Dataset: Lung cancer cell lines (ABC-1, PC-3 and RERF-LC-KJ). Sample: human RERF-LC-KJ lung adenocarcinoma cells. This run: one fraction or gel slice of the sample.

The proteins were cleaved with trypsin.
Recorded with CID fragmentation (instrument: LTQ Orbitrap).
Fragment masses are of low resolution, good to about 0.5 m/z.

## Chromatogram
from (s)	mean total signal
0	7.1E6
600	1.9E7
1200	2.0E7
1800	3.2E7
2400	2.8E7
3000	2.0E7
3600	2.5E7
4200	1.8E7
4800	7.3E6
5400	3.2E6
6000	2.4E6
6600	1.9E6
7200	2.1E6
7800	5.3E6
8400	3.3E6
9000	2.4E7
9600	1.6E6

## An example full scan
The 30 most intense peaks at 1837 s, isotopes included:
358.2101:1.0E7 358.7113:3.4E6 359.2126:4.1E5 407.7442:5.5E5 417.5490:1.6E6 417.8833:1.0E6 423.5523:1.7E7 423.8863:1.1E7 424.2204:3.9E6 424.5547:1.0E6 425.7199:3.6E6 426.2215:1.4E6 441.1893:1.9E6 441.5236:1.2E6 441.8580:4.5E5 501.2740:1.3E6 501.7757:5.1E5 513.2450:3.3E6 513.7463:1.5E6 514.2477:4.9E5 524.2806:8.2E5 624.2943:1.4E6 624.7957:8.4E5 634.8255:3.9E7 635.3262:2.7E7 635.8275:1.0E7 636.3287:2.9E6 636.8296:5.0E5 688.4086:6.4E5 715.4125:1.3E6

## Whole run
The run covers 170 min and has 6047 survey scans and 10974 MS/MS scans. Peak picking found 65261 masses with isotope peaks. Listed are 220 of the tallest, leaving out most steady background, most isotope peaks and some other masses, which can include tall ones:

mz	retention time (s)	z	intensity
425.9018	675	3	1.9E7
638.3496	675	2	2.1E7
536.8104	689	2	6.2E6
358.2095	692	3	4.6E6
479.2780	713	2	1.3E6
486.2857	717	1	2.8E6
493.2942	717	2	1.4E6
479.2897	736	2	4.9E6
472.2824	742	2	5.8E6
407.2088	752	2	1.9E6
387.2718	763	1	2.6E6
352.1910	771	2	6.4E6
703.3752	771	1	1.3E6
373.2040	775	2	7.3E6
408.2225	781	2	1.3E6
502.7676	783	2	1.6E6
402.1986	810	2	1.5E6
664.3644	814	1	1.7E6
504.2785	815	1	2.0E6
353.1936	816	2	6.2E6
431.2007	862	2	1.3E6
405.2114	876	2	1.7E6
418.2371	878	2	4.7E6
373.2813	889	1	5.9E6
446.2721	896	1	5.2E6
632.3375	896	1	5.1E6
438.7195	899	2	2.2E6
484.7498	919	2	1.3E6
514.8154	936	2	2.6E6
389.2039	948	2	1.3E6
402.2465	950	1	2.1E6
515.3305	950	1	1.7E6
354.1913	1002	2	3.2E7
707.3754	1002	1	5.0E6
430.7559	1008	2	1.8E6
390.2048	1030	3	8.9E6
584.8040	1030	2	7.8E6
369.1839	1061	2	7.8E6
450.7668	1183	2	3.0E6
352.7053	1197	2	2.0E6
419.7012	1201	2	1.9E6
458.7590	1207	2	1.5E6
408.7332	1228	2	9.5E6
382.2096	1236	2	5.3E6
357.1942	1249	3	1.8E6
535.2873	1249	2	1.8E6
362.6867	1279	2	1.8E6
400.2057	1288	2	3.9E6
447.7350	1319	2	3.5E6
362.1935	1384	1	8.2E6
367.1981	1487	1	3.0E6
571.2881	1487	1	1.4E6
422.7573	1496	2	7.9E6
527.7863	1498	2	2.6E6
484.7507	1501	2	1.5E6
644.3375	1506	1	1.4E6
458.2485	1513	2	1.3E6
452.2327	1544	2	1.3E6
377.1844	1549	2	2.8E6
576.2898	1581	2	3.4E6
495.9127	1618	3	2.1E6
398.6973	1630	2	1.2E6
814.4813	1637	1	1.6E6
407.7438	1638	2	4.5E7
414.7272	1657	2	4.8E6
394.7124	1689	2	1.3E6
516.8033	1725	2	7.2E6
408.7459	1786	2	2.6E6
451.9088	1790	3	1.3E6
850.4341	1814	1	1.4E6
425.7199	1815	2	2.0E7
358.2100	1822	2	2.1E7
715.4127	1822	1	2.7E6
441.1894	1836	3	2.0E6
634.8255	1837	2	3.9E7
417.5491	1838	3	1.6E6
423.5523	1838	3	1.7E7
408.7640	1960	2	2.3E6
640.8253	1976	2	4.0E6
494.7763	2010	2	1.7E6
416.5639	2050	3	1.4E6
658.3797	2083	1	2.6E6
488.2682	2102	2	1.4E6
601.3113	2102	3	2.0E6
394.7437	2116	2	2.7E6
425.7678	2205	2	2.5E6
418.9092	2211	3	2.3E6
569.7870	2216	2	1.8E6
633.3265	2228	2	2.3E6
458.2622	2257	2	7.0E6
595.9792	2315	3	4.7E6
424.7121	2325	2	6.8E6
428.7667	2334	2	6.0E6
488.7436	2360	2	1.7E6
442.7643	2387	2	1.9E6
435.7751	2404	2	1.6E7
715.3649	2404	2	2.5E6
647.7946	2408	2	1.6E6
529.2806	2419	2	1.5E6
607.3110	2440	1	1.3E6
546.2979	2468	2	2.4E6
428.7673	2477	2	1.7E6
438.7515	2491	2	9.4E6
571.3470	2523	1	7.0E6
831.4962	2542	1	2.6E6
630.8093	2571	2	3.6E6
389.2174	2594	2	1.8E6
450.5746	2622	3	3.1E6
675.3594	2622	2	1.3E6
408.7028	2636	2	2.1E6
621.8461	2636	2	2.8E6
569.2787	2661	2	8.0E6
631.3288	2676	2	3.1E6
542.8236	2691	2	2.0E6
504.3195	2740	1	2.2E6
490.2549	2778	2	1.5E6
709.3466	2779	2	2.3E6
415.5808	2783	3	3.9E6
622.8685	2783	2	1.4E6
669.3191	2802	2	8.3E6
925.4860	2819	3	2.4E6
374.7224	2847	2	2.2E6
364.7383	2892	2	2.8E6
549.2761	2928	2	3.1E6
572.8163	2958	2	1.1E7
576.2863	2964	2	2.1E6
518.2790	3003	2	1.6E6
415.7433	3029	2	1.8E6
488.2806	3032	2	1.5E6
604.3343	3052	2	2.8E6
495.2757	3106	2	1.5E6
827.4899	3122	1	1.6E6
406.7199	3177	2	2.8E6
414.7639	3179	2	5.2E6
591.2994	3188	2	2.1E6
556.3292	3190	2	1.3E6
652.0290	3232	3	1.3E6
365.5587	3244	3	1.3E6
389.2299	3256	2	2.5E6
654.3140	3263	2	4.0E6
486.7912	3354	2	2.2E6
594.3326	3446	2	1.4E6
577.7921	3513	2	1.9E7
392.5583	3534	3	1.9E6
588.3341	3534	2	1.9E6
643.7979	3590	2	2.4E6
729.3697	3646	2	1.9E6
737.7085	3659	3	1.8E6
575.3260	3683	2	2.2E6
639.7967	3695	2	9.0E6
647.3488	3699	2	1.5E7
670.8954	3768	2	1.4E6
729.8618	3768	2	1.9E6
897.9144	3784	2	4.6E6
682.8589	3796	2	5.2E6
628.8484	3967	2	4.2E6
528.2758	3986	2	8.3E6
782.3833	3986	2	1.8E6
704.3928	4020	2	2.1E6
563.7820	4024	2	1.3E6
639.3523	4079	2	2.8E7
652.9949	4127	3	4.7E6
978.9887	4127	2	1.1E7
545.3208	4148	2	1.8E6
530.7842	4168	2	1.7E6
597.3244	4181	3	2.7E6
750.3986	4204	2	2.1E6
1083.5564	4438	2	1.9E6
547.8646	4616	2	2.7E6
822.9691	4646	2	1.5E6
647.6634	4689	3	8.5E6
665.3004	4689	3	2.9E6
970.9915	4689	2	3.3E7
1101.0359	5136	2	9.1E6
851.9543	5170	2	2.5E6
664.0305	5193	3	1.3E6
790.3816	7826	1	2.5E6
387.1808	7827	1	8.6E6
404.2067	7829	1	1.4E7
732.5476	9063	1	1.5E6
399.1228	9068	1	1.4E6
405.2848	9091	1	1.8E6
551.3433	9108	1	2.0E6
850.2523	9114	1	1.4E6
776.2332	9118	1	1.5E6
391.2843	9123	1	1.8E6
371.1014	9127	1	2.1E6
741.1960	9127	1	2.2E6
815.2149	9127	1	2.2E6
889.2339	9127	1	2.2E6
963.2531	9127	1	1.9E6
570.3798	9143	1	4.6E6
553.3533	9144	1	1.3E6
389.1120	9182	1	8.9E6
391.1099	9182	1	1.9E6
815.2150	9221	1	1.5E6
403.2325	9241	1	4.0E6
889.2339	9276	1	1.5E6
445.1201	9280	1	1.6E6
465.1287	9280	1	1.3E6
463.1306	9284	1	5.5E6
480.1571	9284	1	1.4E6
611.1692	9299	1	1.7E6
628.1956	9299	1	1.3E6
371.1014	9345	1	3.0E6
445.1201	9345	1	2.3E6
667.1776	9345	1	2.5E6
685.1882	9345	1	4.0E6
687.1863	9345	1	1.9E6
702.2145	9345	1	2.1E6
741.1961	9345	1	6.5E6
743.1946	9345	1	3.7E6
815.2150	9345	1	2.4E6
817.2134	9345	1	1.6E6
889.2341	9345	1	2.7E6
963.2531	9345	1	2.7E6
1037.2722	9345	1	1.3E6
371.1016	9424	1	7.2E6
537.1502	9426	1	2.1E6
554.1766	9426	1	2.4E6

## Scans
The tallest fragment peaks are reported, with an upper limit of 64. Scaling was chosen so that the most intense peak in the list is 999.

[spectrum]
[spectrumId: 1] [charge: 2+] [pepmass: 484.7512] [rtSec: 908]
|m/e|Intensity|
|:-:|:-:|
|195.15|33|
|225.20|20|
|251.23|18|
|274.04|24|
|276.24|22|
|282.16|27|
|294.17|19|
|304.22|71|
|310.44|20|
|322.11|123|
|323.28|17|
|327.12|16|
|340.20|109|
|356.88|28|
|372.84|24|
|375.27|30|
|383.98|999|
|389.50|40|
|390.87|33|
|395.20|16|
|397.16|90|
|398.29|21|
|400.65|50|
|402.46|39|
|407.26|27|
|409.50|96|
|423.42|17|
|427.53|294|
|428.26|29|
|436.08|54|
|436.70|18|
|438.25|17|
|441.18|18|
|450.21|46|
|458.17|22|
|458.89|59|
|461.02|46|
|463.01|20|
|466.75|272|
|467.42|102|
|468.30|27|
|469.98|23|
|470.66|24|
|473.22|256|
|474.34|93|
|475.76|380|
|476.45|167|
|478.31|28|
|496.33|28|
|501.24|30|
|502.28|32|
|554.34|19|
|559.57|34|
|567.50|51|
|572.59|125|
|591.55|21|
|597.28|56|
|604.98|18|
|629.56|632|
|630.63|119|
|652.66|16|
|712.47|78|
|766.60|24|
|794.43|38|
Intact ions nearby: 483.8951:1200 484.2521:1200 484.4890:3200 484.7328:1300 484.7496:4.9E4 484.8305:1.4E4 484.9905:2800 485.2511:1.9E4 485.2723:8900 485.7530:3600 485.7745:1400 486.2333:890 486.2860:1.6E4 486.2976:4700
Proposed peptide: DSHGVAQVR
Confidence: very high
Other contenders: none found
Peak identities: 383.98 -> y7^2, 629.56 -> y6, 475.76 -> precursor-H2O^2, 427.53 -> y8^2, 473.22 -> y4, 572.59 -> y5, 322.11 -> b3-H2O, 630.63 -> y6 isotope, 340.20 -> b3, 474.34 -> y4 isotope, 397.16 -> b4, 567.50 -> b6, 402.46 -> y3, 794.43 -> b8, 478.31 -> b5-H2O, 496.33 -> b5, 398.29 -> b4 isotope

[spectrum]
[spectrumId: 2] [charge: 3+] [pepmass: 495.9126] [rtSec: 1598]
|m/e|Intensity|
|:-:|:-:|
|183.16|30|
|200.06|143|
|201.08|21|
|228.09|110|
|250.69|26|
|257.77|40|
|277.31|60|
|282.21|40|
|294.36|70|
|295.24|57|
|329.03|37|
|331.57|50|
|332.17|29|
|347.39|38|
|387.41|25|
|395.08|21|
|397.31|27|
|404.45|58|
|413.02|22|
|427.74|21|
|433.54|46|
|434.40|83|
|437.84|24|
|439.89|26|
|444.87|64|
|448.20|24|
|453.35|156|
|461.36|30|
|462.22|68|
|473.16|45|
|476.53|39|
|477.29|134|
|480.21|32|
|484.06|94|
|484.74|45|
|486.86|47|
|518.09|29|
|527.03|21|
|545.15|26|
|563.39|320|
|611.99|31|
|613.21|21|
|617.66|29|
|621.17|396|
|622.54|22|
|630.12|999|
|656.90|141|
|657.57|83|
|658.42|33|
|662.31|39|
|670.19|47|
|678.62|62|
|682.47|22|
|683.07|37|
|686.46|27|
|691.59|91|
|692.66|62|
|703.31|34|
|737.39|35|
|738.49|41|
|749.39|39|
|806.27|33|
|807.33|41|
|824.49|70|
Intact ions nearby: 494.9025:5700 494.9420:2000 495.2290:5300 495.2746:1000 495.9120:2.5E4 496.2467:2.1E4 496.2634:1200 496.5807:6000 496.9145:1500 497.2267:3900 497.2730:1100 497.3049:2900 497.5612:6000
Proposed peptide: NIIHGSDSVESAEK
Confidence: very high
Other contenders: none found
Peak identities: 630.12 -> y12^2, 621.17 -> y12-H2O^2, 563.39 -> y5, 453.35 -> b9-H2O^2, 200.06 -> a2, 228.09 -> b2, 434.40 -> y4, 824.49 -> b8, 749.39 -> y7, 347.39 -> y3, 737.39 -> b7, 622.54 -> b6

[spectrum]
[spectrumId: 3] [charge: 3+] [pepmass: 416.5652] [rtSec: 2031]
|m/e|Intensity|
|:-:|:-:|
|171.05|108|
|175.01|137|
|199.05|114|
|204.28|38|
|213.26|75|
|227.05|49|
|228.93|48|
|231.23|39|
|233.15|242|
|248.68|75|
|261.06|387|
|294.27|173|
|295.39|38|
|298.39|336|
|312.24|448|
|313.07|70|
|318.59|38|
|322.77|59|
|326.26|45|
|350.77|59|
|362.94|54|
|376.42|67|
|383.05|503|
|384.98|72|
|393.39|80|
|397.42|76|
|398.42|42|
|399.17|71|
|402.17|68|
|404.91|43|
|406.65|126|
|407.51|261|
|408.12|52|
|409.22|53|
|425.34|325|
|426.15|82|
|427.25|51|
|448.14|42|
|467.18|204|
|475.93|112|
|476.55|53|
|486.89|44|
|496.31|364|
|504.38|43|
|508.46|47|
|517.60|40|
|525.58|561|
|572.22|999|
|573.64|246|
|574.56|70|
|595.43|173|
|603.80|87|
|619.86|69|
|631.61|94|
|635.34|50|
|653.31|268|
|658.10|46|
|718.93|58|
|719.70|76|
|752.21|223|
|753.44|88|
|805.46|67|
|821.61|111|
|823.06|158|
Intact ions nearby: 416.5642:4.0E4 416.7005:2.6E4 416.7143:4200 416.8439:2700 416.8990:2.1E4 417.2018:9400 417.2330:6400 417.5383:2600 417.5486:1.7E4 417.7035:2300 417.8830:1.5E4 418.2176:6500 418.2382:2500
Proposed peptide: TPVEPEVAIHR
Confidence: very high
Other contenders: none found
Peak identities: 525.58 -> y9^2, 383.05 -> y10^3, 312.24 -> y2, 496.31 -> y4, 298.39 -> y5^2, 425.34 -> y3, 653.31 -> b6, 573.64 -> y10^2, 752.21 -> b7, 294.27 -> y2-H2O, 595.43 -> y5, 175.01 -> y1, 199.05 -> b2, 475.93 -> y8^2, 821.61 -> y7, 171.05 -> a2, 426.15 -> y3 isotope, 362.94 -> y6^2, 409.22 -> b4-H2O

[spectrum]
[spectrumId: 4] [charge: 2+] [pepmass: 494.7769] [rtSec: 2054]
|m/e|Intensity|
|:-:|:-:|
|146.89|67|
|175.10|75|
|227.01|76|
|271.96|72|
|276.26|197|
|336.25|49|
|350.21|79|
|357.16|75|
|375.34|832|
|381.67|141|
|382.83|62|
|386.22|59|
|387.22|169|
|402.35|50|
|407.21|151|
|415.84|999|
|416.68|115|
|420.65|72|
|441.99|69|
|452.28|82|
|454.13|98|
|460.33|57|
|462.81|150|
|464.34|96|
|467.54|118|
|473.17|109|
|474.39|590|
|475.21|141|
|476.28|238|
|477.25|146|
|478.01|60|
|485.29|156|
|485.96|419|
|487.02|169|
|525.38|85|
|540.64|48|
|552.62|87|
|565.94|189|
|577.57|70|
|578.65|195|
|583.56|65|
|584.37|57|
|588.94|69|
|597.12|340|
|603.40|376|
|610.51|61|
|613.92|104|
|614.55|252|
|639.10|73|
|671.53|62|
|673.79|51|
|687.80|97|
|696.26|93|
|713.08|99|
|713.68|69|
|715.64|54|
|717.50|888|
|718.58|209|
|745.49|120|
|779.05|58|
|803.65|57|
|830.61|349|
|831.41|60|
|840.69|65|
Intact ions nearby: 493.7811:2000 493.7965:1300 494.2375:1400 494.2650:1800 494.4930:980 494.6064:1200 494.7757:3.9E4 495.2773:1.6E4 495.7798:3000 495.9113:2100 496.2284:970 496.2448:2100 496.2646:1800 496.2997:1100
Proposed peptide: SAINEVVTR
Confidence: very high
Other contenders: none found
Peak identities: 415.84 -> y7^2, 717.50 -> y6, 375.34 -> y3, 474.39 -> y4, 485.96 -> precursor-H2O^2, 603.40 -> y5, 830.61 -> y7, 614.55 -> b6, 718.58 -> y6 isotope, 276.26 -> y2, 475.21 -> y4 isotope, 175.10 -> y1, 386.22 -> b4

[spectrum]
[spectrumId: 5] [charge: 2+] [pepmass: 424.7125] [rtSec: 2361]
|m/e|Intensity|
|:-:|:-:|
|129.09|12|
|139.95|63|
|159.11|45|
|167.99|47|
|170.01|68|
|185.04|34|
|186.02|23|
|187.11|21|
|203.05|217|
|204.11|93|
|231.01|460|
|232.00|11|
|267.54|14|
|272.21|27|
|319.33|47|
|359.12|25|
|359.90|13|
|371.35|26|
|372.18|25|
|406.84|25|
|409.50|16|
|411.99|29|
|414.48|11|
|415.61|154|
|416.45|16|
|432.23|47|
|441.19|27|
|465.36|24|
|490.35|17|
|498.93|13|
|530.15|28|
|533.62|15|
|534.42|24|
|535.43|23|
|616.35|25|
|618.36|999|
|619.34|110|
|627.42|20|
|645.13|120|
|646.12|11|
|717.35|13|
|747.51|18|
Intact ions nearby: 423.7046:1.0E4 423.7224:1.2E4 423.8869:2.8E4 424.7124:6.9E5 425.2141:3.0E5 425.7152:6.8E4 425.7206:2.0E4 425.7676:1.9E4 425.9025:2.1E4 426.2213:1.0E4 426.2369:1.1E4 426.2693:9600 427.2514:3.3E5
Proposed peptide: TEWLDGK
Confidence: very high
Other contenders: none found
Peak identities: 618.36 -> y5, 231.01 -> b2, 203.05 -> a2, 415.61 -> precursor-H2O^2, 645.13 -> b5, 619.34 -> y5 isotope, 319.33 -> y3, 432.23 -> y4, 159.11 -> Imm-W, 530.15 -> b4, 627.42 -> b5-H2O, 646.12 -> b5 isotope

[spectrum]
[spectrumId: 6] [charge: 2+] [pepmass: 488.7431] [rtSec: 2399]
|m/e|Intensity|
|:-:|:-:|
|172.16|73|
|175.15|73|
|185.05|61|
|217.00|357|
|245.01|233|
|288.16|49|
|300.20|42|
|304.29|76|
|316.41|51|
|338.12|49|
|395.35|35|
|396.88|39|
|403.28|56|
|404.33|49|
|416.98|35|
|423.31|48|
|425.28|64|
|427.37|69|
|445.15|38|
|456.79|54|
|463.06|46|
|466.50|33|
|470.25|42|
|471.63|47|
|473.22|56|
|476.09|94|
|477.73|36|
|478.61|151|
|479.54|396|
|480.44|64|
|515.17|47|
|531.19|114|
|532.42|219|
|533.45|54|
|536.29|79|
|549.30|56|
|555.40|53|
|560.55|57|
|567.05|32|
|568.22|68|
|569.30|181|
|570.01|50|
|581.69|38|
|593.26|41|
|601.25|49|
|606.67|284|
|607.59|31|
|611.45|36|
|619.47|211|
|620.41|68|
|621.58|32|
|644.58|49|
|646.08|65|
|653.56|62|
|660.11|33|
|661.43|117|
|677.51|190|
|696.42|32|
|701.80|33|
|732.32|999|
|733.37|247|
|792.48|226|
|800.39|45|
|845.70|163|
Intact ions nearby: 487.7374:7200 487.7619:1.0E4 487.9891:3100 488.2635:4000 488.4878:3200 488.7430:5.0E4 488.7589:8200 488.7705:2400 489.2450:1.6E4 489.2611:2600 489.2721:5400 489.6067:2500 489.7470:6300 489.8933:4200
Proposed peptide: MLAEDELR
Confidence: very high
Other contenders: none found
Peak identities: 732.32 -> y6, 479.54 -> precursor-H2O^2, 217.00 -> a2, 733.37 -> y6 isotope, 245.01 -> b2, 532.42 -> y4, 845.70 -> y7, 661.43 -> y5, 175.15 -> y1, 533.45 -> y4 isotope, 445.15 -> b4

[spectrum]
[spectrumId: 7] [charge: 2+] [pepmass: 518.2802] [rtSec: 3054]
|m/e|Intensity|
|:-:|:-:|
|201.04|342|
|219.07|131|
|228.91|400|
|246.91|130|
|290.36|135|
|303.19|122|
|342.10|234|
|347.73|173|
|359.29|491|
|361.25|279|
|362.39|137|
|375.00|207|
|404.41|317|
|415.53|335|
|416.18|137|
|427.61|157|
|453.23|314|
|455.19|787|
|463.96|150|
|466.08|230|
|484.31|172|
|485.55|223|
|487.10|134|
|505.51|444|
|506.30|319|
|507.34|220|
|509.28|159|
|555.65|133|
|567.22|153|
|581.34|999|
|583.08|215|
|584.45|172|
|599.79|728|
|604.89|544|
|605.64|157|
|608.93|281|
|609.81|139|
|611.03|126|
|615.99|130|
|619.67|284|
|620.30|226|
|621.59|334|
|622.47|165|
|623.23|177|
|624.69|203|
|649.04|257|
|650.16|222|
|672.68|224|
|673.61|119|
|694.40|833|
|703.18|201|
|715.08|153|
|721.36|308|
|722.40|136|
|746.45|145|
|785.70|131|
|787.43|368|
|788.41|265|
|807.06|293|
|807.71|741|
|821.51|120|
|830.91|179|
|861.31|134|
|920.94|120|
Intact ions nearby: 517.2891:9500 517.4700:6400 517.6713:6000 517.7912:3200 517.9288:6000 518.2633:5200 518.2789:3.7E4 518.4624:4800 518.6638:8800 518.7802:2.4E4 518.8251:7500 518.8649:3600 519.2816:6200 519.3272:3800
Proposed peptide: DILIQYDR
Confidence: very high
Other contenders: none found
Peak identities: 581.34 -> y4, 694.40 -> y5, 455.19 -> b4, 228.91 -> b2, 201.04 -> a2, 404.41 -> y6^2, 453.23 -> y3, 342.10 -> b3, 347.73 -> y5^2, 509.28 -> precursor-H2O^2, 746.45 -> b6, 861.31 -> b7

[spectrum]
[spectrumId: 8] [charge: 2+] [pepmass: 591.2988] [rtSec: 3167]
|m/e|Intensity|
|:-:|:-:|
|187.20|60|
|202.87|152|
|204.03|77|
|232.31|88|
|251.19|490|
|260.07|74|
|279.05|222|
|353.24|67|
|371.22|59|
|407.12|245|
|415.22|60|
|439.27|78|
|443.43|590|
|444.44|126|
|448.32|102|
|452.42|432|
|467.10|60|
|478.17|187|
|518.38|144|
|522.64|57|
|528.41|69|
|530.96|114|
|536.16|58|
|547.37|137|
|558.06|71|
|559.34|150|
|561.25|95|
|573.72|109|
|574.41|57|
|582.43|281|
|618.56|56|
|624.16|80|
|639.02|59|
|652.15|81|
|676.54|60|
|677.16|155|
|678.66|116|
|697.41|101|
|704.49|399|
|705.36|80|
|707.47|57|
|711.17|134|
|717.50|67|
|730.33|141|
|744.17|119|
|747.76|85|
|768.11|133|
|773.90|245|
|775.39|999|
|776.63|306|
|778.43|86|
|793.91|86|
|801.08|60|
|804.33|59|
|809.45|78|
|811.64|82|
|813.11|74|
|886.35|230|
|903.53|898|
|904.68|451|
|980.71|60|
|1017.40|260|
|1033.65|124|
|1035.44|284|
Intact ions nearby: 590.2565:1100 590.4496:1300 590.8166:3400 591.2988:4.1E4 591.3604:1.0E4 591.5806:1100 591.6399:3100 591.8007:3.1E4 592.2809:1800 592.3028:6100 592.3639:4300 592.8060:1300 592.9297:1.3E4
Proposed peptide: FMQASEDLLK
Confidence: very high
Other contenders: none found
Peak identities: 775.39 -> y7, 903.53 -> y8, 443.43 -> y8-H2O^2, 251.19 -> a2, 904.68 -> y8 isotope, 452.42 -> y8^2, 704.49 -> y6, 1035.44 -> b9, 582.43 -> precursor-H2O^2, 1017.40 -> b9-H2O, 407.12 -> b3, 279.05 -> b2, 478.17 -> b4, 677.16 -> b6-NH3, 705.36 -> y6 isotope, 260.07 -> y2

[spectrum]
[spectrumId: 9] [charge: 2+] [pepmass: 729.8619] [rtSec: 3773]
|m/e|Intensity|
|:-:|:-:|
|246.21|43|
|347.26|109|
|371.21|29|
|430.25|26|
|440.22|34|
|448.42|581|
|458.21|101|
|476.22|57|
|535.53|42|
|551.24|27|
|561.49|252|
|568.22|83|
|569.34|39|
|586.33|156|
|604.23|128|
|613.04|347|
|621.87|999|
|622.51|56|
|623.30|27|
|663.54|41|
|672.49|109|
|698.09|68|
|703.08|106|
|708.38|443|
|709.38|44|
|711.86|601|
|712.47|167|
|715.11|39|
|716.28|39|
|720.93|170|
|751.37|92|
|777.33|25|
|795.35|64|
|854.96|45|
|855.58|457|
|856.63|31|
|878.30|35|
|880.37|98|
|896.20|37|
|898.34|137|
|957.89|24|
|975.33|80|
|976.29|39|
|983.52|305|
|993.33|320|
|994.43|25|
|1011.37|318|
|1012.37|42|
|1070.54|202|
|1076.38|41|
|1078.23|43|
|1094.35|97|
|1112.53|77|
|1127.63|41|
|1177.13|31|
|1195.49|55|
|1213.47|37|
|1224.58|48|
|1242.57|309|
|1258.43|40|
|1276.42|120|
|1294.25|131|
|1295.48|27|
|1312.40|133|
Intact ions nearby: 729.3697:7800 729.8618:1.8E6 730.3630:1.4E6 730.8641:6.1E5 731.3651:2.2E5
Proposed peptide: DTN(+0.98)GSQFFITTVK
Confidence: very high
Other contenders: none found
Peak identities: 621.87 -> y11^2, 448.42 -> y4, 855.58 -> y7, 708.38 -> y6, 613.04 -> y11-H2O^2, 993.33 -> b9-H2O, 1011.37 -> b9, 1242.57 -> y11, 983.52 -> y8, 561.49 -> y5, 1070.54 -> y9, 720.93 -> precursor-H2O^2, 586.33 -> b6-H2O, 898.34 -> b8, 604.23 -> b6, 347.26 -> y3, 672.49 -> y12^2, 458.21 -> b5-H2O, 880.37 -> b8-H2O, 1094.35 -> b10-H2O, 751.37 -> b7, 1112.53 -> b10, 476.22 -> b5, 1195.49 -> b11-H2O, 1224.58 -> y11-H2O, 709.38 -> y6 isotope, 246.21 -> y2, 1012.37 -> b9 isotope, 1127.63 -> y10, 1213.47 -> b11, 856.63 -> y7 isotope, 371.21 -> b4-H2O, 430.25 -> y4-H2O

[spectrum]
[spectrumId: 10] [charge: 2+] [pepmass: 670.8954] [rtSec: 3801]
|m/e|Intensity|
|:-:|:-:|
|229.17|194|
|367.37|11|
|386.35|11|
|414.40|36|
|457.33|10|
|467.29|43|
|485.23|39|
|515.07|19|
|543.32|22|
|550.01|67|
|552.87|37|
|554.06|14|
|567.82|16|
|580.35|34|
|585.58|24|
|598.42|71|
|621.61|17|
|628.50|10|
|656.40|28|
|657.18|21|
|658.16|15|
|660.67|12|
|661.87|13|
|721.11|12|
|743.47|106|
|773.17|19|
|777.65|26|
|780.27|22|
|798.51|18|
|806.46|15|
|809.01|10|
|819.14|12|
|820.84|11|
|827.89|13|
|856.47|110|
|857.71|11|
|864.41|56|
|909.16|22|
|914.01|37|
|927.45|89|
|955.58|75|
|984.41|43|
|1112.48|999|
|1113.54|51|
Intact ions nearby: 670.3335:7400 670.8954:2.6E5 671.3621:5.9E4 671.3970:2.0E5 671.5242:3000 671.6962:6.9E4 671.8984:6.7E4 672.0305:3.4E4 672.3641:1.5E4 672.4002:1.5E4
Proposed peptide: LGGSAVISLEGKPL
Confidence: very high
Other contenders: none found
Peak identities: 1112.48 -> b12, 229.17 -> y2, 856.47 -> y8, 743.47 -> y7, 927.45 -> b10, 955.58 -> y9, 598.42 -> b7, 1113.54 -> b12 isotope, 467.29 -> b6-H2O, 984.41 -> b11, 485.23 -> b6, 414.40 -> y4, 580.35 -> b7-H2O, 656.40 -> y6, 543.32 -> y5, 798.51 -> b9

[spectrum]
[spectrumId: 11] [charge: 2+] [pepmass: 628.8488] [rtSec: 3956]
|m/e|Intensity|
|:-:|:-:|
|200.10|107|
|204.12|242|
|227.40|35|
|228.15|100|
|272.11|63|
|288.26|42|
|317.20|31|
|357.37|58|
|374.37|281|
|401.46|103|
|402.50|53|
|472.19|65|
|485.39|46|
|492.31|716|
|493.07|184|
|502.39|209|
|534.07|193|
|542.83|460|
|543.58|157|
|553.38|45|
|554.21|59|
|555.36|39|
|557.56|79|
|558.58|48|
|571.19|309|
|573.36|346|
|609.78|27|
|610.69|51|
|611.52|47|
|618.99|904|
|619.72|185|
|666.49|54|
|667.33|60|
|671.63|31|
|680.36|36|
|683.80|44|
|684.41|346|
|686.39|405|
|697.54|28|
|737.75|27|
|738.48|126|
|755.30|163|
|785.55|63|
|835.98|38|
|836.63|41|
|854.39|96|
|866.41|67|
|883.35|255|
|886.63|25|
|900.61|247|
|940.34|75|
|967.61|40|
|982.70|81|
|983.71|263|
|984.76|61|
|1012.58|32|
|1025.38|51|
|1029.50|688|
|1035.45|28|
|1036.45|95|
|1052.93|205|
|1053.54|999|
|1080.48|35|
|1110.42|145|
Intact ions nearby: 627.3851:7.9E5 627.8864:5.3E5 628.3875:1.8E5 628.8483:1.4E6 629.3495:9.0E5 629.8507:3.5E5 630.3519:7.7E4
Proposed peptide: NIEDVIAQGIGK
Confidence: very high
Other contenders: none found
Peak identities: 1053.54 -> b10, 1029.50 -> y10, 686.39 -> y7, 684.41 -> b6, 573.36 -> y6, 571.19 -> b5, 374.37 -> y4, 883.35 -> b8, 900.61 -> y9, 204.12 -> y2, 502.39 -> y5, 619.72 -> precursor-H2O^2, 755.30 -> b7, 1110.42 -> b11, 738.48 -> b7-NH3, 200.10 -> a2, 228.15 -> b2, 1036.45 -> b10-NH3, 940.34 -> b9, 866.41 -> b8-NH3, 472.19 -> b4, 785.55 -> y8, 667.33 -> b6-NH3, 554.21 -> b5-NH3, 485.39 -> y5-NH3, 553.38 -> b5-H2O, 1012.58 -> y10-NH3, 317.20 -> y3, 1035.45 -> b10-H2O

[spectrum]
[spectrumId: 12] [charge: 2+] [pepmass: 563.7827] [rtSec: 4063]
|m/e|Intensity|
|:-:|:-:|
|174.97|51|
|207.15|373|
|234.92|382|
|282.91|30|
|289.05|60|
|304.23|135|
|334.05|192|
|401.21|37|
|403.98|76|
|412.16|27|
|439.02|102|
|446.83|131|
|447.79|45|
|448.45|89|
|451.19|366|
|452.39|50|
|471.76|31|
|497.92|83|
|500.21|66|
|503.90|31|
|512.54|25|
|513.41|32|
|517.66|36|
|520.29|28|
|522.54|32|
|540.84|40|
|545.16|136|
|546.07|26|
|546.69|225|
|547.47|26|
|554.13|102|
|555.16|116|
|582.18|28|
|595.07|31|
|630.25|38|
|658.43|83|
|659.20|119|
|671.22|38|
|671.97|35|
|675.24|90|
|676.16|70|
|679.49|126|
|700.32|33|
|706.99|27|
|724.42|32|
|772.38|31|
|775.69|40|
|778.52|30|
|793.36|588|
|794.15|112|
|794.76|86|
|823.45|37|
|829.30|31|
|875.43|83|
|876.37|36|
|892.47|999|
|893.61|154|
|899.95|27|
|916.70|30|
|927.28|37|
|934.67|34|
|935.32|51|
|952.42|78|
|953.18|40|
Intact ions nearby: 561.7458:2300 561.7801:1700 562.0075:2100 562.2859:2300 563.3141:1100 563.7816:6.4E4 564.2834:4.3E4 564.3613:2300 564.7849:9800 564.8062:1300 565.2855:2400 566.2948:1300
Proposed peptide: SFVNDIFER
Confidence: very high
Other contenders: none found
Peak identities: 892.47 -> y7, 793.36 -> y6, 234.92 -> b2, 207.15 -> a2, 451.19 -> y3, 334.05 -> b3, 893.61 -> y7 isotope, 545.16 -> b5-H2O, 304.23 -> y2, 446.83 -> y7^2, 679.49 -> y5, 659.20 -> b6-NH3, 448.45 -> b4, 658.43 -> b6-H2O, 875.43 -> y7-NH3, 952.42 -> b8, 174.97 -> y1, 935.32 -> b8-NH3, 452.39 -> y3 isotope, 823.45 -> b7, 876.37 -> y7-NH3 isotope

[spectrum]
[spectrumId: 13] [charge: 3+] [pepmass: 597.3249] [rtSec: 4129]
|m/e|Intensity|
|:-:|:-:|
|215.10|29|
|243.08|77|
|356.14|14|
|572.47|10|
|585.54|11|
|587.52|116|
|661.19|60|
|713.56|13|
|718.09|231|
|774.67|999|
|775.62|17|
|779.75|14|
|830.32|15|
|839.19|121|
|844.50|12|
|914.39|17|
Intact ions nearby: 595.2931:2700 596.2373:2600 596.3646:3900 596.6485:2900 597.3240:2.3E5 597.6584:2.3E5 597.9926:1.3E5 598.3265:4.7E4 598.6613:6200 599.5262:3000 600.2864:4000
Proposed peptide: IEINFPAEYPFKPPK
Confidence: very high
Other contenders: none found
Peak identities: 774.67 -> y13^2, 718.09 -> y12^2, 839.19 -> y14^2, 587.52 -> y10^2, 243.08 -> b2, 215.10 -> a2, 914.39 -> b8, 356.14 -> b3

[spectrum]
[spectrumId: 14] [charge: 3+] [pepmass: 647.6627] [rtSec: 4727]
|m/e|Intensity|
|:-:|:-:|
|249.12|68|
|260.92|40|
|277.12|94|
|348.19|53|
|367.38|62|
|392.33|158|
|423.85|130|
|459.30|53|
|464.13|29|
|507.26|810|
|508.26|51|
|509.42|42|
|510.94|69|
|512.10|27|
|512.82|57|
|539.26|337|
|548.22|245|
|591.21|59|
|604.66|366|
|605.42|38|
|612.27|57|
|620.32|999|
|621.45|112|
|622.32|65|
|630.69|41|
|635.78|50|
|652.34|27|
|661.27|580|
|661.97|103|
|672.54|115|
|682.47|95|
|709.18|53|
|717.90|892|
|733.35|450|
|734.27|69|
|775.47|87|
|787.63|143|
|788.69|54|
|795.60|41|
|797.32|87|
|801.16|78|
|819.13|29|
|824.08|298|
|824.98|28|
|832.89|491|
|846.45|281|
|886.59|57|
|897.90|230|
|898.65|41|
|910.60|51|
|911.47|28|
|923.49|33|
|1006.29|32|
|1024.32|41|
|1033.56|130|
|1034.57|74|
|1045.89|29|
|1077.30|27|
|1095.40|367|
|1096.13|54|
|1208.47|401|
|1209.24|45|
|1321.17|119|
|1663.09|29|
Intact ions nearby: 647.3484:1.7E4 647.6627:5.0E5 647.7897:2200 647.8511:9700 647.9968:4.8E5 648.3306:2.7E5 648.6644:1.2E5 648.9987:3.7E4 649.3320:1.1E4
Proposed peptide: LYAYEPADTALLLDNMK
Confidence: very high
Other contenders: none found
Peak identities: 620.32 -> y5, 717.90 -> b13^2, 507.26 -> y4, 661.27 -> b12^2, 832.89 -> y15^2 or b15^2, 733.35 -> y6, 1208.47 -> b11, 1095.40 -> b10, 604.66 -> b11^2, 539.26 -> b10-H2O^2, 846.45 -> y7, 548.22 -> b10^2, 897.90 -> b16^2, 392.33 -> y3, 423.85 -> y7^2, 621.45 -> y5 isotope, 277.12 -> b2, 797.32 -> y14^2, 775.47 -> b14^2, 734.27 -> y6 isotope, 249.12 -> a2, 367.38 -> y6^2, 612.27 -> a5, 512.82 -> b9^2, 348.19 -> b3, 459.30 -> y8^2, 508.26 -> y4 isotope, 1024.32 -> b9, 923.49 -> b8, 652.34 -> b12-H2O^2

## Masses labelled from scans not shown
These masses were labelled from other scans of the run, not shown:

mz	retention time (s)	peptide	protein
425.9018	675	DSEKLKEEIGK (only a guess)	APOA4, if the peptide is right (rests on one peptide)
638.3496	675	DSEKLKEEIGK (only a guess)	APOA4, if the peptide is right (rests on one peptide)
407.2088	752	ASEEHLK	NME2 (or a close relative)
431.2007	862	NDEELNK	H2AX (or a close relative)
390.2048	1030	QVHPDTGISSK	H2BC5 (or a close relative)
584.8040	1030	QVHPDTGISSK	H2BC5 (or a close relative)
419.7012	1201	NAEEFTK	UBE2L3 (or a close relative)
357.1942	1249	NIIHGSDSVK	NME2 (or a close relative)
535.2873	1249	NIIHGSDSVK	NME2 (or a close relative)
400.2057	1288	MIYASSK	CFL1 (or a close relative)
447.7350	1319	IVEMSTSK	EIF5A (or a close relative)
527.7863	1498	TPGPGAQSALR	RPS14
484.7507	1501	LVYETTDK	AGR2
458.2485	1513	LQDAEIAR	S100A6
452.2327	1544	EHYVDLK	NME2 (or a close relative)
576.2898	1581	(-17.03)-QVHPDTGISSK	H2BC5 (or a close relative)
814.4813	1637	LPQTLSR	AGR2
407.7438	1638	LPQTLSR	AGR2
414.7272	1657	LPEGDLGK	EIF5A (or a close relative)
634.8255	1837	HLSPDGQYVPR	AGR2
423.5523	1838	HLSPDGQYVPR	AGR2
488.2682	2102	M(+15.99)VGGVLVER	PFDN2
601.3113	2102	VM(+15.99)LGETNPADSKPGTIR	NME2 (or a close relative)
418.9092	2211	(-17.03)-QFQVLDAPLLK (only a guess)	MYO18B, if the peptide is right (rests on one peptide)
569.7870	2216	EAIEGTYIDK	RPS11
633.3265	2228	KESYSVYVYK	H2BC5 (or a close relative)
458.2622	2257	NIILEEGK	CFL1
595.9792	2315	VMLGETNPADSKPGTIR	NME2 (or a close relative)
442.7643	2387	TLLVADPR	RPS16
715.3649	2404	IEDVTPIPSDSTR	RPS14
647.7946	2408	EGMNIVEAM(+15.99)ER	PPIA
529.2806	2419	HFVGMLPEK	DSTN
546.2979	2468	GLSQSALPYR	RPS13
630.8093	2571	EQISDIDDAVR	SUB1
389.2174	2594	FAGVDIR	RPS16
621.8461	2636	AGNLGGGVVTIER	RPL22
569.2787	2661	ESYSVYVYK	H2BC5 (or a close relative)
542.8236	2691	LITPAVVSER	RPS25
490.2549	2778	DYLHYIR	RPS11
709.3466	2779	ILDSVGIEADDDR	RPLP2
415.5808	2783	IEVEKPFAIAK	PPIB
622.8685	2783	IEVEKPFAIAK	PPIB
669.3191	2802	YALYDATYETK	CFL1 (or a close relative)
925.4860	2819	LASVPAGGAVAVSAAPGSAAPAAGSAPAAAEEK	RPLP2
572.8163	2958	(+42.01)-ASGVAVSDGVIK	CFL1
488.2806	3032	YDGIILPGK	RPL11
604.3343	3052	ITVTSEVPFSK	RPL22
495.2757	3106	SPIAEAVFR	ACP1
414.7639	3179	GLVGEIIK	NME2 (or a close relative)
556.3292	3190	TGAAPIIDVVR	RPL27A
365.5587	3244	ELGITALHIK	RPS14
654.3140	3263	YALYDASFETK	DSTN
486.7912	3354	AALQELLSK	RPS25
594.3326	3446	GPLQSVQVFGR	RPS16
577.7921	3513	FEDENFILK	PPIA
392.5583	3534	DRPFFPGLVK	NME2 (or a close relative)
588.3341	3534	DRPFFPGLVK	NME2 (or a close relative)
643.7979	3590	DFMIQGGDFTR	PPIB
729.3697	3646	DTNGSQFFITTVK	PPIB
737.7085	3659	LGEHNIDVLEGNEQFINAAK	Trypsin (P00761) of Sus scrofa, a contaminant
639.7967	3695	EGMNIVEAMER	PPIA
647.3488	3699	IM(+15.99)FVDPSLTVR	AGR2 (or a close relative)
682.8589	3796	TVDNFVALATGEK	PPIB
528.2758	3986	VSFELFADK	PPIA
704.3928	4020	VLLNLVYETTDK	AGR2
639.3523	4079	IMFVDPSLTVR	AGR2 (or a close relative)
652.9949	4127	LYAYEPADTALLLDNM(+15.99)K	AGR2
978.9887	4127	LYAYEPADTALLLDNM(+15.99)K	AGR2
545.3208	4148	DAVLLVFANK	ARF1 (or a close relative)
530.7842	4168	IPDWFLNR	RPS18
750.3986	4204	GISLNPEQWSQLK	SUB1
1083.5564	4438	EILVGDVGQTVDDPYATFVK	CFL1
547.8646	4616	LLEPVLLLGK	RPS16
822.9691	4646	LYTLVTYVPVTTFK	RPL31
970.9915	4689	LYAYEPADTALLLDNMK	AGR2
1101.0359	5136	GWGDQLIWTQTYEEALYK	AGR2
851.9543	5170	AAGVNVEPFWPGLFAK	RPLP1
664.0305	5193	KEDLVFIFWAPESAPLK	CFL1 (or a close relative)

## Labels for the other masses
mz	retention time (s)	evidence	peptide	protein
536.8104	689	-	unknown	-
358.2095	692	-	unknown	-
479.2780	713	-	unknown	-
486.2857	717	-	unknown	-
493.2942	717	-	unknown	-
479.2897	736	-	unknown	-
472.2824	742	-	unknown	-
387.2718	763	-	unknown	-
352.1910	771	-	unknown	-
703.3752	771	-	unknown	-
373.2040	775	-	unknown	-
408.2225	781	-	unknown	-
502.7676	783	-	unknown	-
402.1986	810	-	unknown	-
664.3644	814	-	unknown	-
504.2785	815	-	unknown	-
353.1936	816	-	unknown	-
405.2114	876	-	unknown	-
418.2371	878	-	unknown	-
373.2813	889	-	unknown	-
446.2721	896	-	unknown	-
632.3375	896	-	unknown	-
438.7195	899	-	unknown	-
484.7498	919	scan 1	DSHGVAQVR	RPS13
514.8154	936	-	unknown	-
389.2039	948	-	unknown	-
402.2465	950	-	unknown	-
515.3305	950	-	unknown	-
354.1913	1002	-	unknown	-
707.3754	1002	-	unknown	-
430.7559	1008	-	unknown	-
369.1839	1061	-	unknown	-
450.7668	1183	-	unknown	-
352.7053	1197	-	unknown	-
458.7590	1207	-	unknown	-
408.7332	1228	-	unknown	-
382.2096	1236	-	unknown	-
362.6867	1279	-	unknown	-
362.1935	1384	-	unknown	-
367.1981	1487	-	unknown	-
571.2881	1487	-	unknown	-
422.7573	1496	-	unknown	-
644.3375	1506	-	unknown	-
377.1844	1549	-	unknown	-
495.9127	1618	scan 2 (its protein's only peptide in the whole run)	NIIHGSDSVESAEK	NME1 (rests on one peptide)
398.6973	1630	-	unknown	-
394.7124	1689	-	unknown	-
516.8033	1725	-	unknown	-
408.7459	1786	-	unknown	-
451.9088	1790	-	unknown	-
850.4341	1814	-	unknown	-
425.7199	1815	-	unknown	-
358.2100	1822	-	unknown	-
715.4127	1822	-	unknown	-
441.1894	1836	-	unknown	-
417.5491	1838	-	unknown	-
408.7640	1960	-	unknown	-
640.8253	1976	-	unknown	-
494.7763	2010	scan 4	SAINEVVTR	RPL31
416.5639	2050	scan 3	TPVEPEVAIHR	RPS20
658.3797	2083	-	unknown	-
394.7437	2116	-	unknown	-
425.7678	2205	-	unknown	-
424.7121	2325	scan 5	TEWLDGK	PPIA (or a close relative)
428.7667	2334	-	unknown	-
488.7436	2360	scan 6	MLAEDELR	ARF1 (or a close relative)
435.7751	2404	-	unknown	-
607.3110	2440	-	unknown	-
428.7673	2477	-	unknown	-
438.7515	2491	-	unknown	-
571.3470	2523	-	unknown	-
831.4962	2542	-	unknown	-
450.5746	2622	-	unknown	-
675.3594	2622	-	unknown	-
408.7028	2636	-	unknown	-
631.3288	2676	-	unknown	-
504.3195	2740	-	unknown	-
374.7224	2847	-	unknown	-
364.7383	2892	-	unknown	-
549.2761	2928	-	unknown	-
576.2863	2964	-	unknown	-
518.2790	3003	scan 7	DILIQYDR	RPS16
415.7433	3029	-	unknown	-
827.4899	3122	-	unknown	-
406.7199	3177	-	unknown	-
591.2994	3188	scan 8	FMQASEDLLK	NME2 (or a close relative)
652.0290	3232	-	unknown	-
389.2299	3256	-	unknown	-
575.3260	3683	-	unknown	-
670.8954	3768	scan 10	LGGSAVISLEGKPL	CFL1
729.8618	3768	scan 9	DTN(+0.98)GSQFFITTVK	PPIB
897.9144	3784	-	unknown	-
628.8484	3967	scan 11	NIEDVIAQGIGK	RPLP2
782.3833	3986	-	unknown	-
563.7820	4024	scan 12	SFVNDIFER	H2BC5 (or a close relative)
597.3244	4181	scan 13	IEINFPAEYPFKPPK	UBE2L3
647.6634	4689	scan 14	LYAYEPADTALLLDNMK	AGR2
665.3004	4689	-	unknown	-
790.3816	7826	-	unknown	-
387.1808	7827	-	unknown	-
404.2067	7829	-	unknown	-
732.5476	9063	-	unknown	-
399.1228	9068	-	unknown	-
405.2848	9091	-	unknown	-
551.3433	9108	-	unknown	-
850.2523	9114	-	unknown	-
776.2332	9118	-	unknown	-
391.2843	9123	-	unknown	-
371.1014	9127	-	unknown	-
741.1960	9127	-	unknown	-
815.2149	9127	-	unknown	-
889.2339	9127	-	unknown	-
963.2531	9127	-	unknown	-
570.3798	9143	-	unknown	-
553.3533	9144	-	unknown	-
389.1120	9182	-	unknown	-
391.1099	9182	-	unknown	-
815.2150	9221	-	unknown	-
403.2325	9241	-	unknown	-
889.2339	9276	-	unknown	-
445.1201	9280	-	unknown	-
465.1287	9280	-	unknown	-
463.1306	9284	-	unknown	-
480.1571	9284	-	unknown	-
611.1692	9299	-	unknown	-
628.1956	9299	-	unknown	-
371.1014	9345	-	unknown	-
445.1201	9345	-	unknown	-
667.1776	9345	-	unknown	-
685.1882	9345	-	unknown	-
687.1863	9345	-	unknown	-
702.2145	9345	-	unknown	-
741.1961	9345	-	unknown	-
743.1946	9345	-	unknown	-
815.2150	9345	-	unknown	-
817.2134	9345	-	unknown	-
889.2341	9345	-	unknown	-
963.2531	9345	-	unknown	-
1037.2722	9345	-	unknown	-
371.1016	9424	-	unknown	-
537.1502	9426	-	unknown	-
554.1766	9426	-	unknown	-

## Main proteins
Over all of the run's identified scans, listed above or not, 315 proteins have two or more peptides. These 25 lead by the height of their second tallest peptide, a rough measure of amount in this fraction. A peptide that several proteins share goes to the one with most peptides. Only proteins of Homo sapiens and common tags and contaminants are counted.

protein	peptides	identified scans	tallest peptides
Anterior gradient protein 2 homolog (AGR2, O95994)	27	572	4.5E7 3.9E7 3.3E7
Peptidyl-prolyl cis-trans isomerase A (PPIA, P62937)	8	79	1.9E7 9.0E6 8.3E6
Histone H2B type 1-D (H2BC5, P58876) (or a close relative)	11	89	2.7E7 8.9E6 8.1E6
Cofilin-1 (CFL1, P23528)	17	83	1.1E7 8.3E6 7.0E6
Isoform 3 of Nucleoside diphosphate kinase B (NME2, P22392-2) (or a close relative)	17	74	6.1E6 5.2E6 4.7E6
Peptidyl-prolyl cis-trans isomerase B (PPIB, P23284)	10	49	5.2E6 3.9E6 3.5E6
Eukaryotic translation initiation factor 5A-1 (EIF5A, P63241)	9	22	4.8E6 3.5E6 2.0E6
Ubiquitin-conjugating enzyme E2 L3 (UBE2L3, P68036)	6	33	3.3E6 2.8E6 2.7E6
Large ribosomal subunit protein eL22 (RPL22, P35268)	4	10	2.8E6 2.8E6 1.3E5
Small ribosomal subunit protein uS11 (RPS14, P62263)	9	25	2.6E6 2.5E6 1.3E6
Large ribosomal subunit protein P2 (RPLP2, P05387)	10	43	4.2E6 2.4E6 2.3E6
Small ribosomal subunit protein uS15 (RPS13, P62277)	6	11	2.9E6 2.4E6 1.3E6
Activated RNA polymerase II transcriptional coactivator p15 (SUB1, P53999)	7	26	3.6E6 2.1E6 1.9E6
Small ribosomal subunit protein eS25 (RPS25, P62851)	5	14	2.2E6 2.0E6 1.2E6
Small ribosomal subunit protein uS9 (RPS16, P62249)	13	33	2.7E6 1.9E6 1.8E6
ADP-ribosylation factor 1 (ARF1, P84077)	9	40	2.1E6 1.8E6 1.7E6
Trypsin (P00761, Sus scrofa), a common contaminant	8	23	9.9E6 1.8E6 1.2E6
Small ribosomal subunit protein uS13 (RPS18, P62269)	10	21	1.7E6 1.5E6 1.4E6
Large ribosomal subunit protein eL31 (RPL31, P62899)	7	16	1.7E6 1.5E6 5.8E5
Destrin (DSTN, P60981)	4	14	4.0E6 1.5E6 4.9E4
Small ribosomal subunit protein uS17 (RPS11, P62280)	5	6	1.8E6 1.5E6 2.3E5
Histone H2AX (H2AX, P16104)	7	12	4.1E6 1.3E6 3.7E5
Myosin regulatory light chain 12A (MYL12A, P19105) (or a close relative)	11	23	1.3E6 1.2E6 9.2E5
Large ribosomal subunit protein uL5 (RPL11, P62913)	4	9	1.5E6 1.2E6 3.0E5
Low molecular weight phosphotyrosine protein phosphatase (ACP1, P24666)	5	16	1.5E6 1.1E6 7.5E5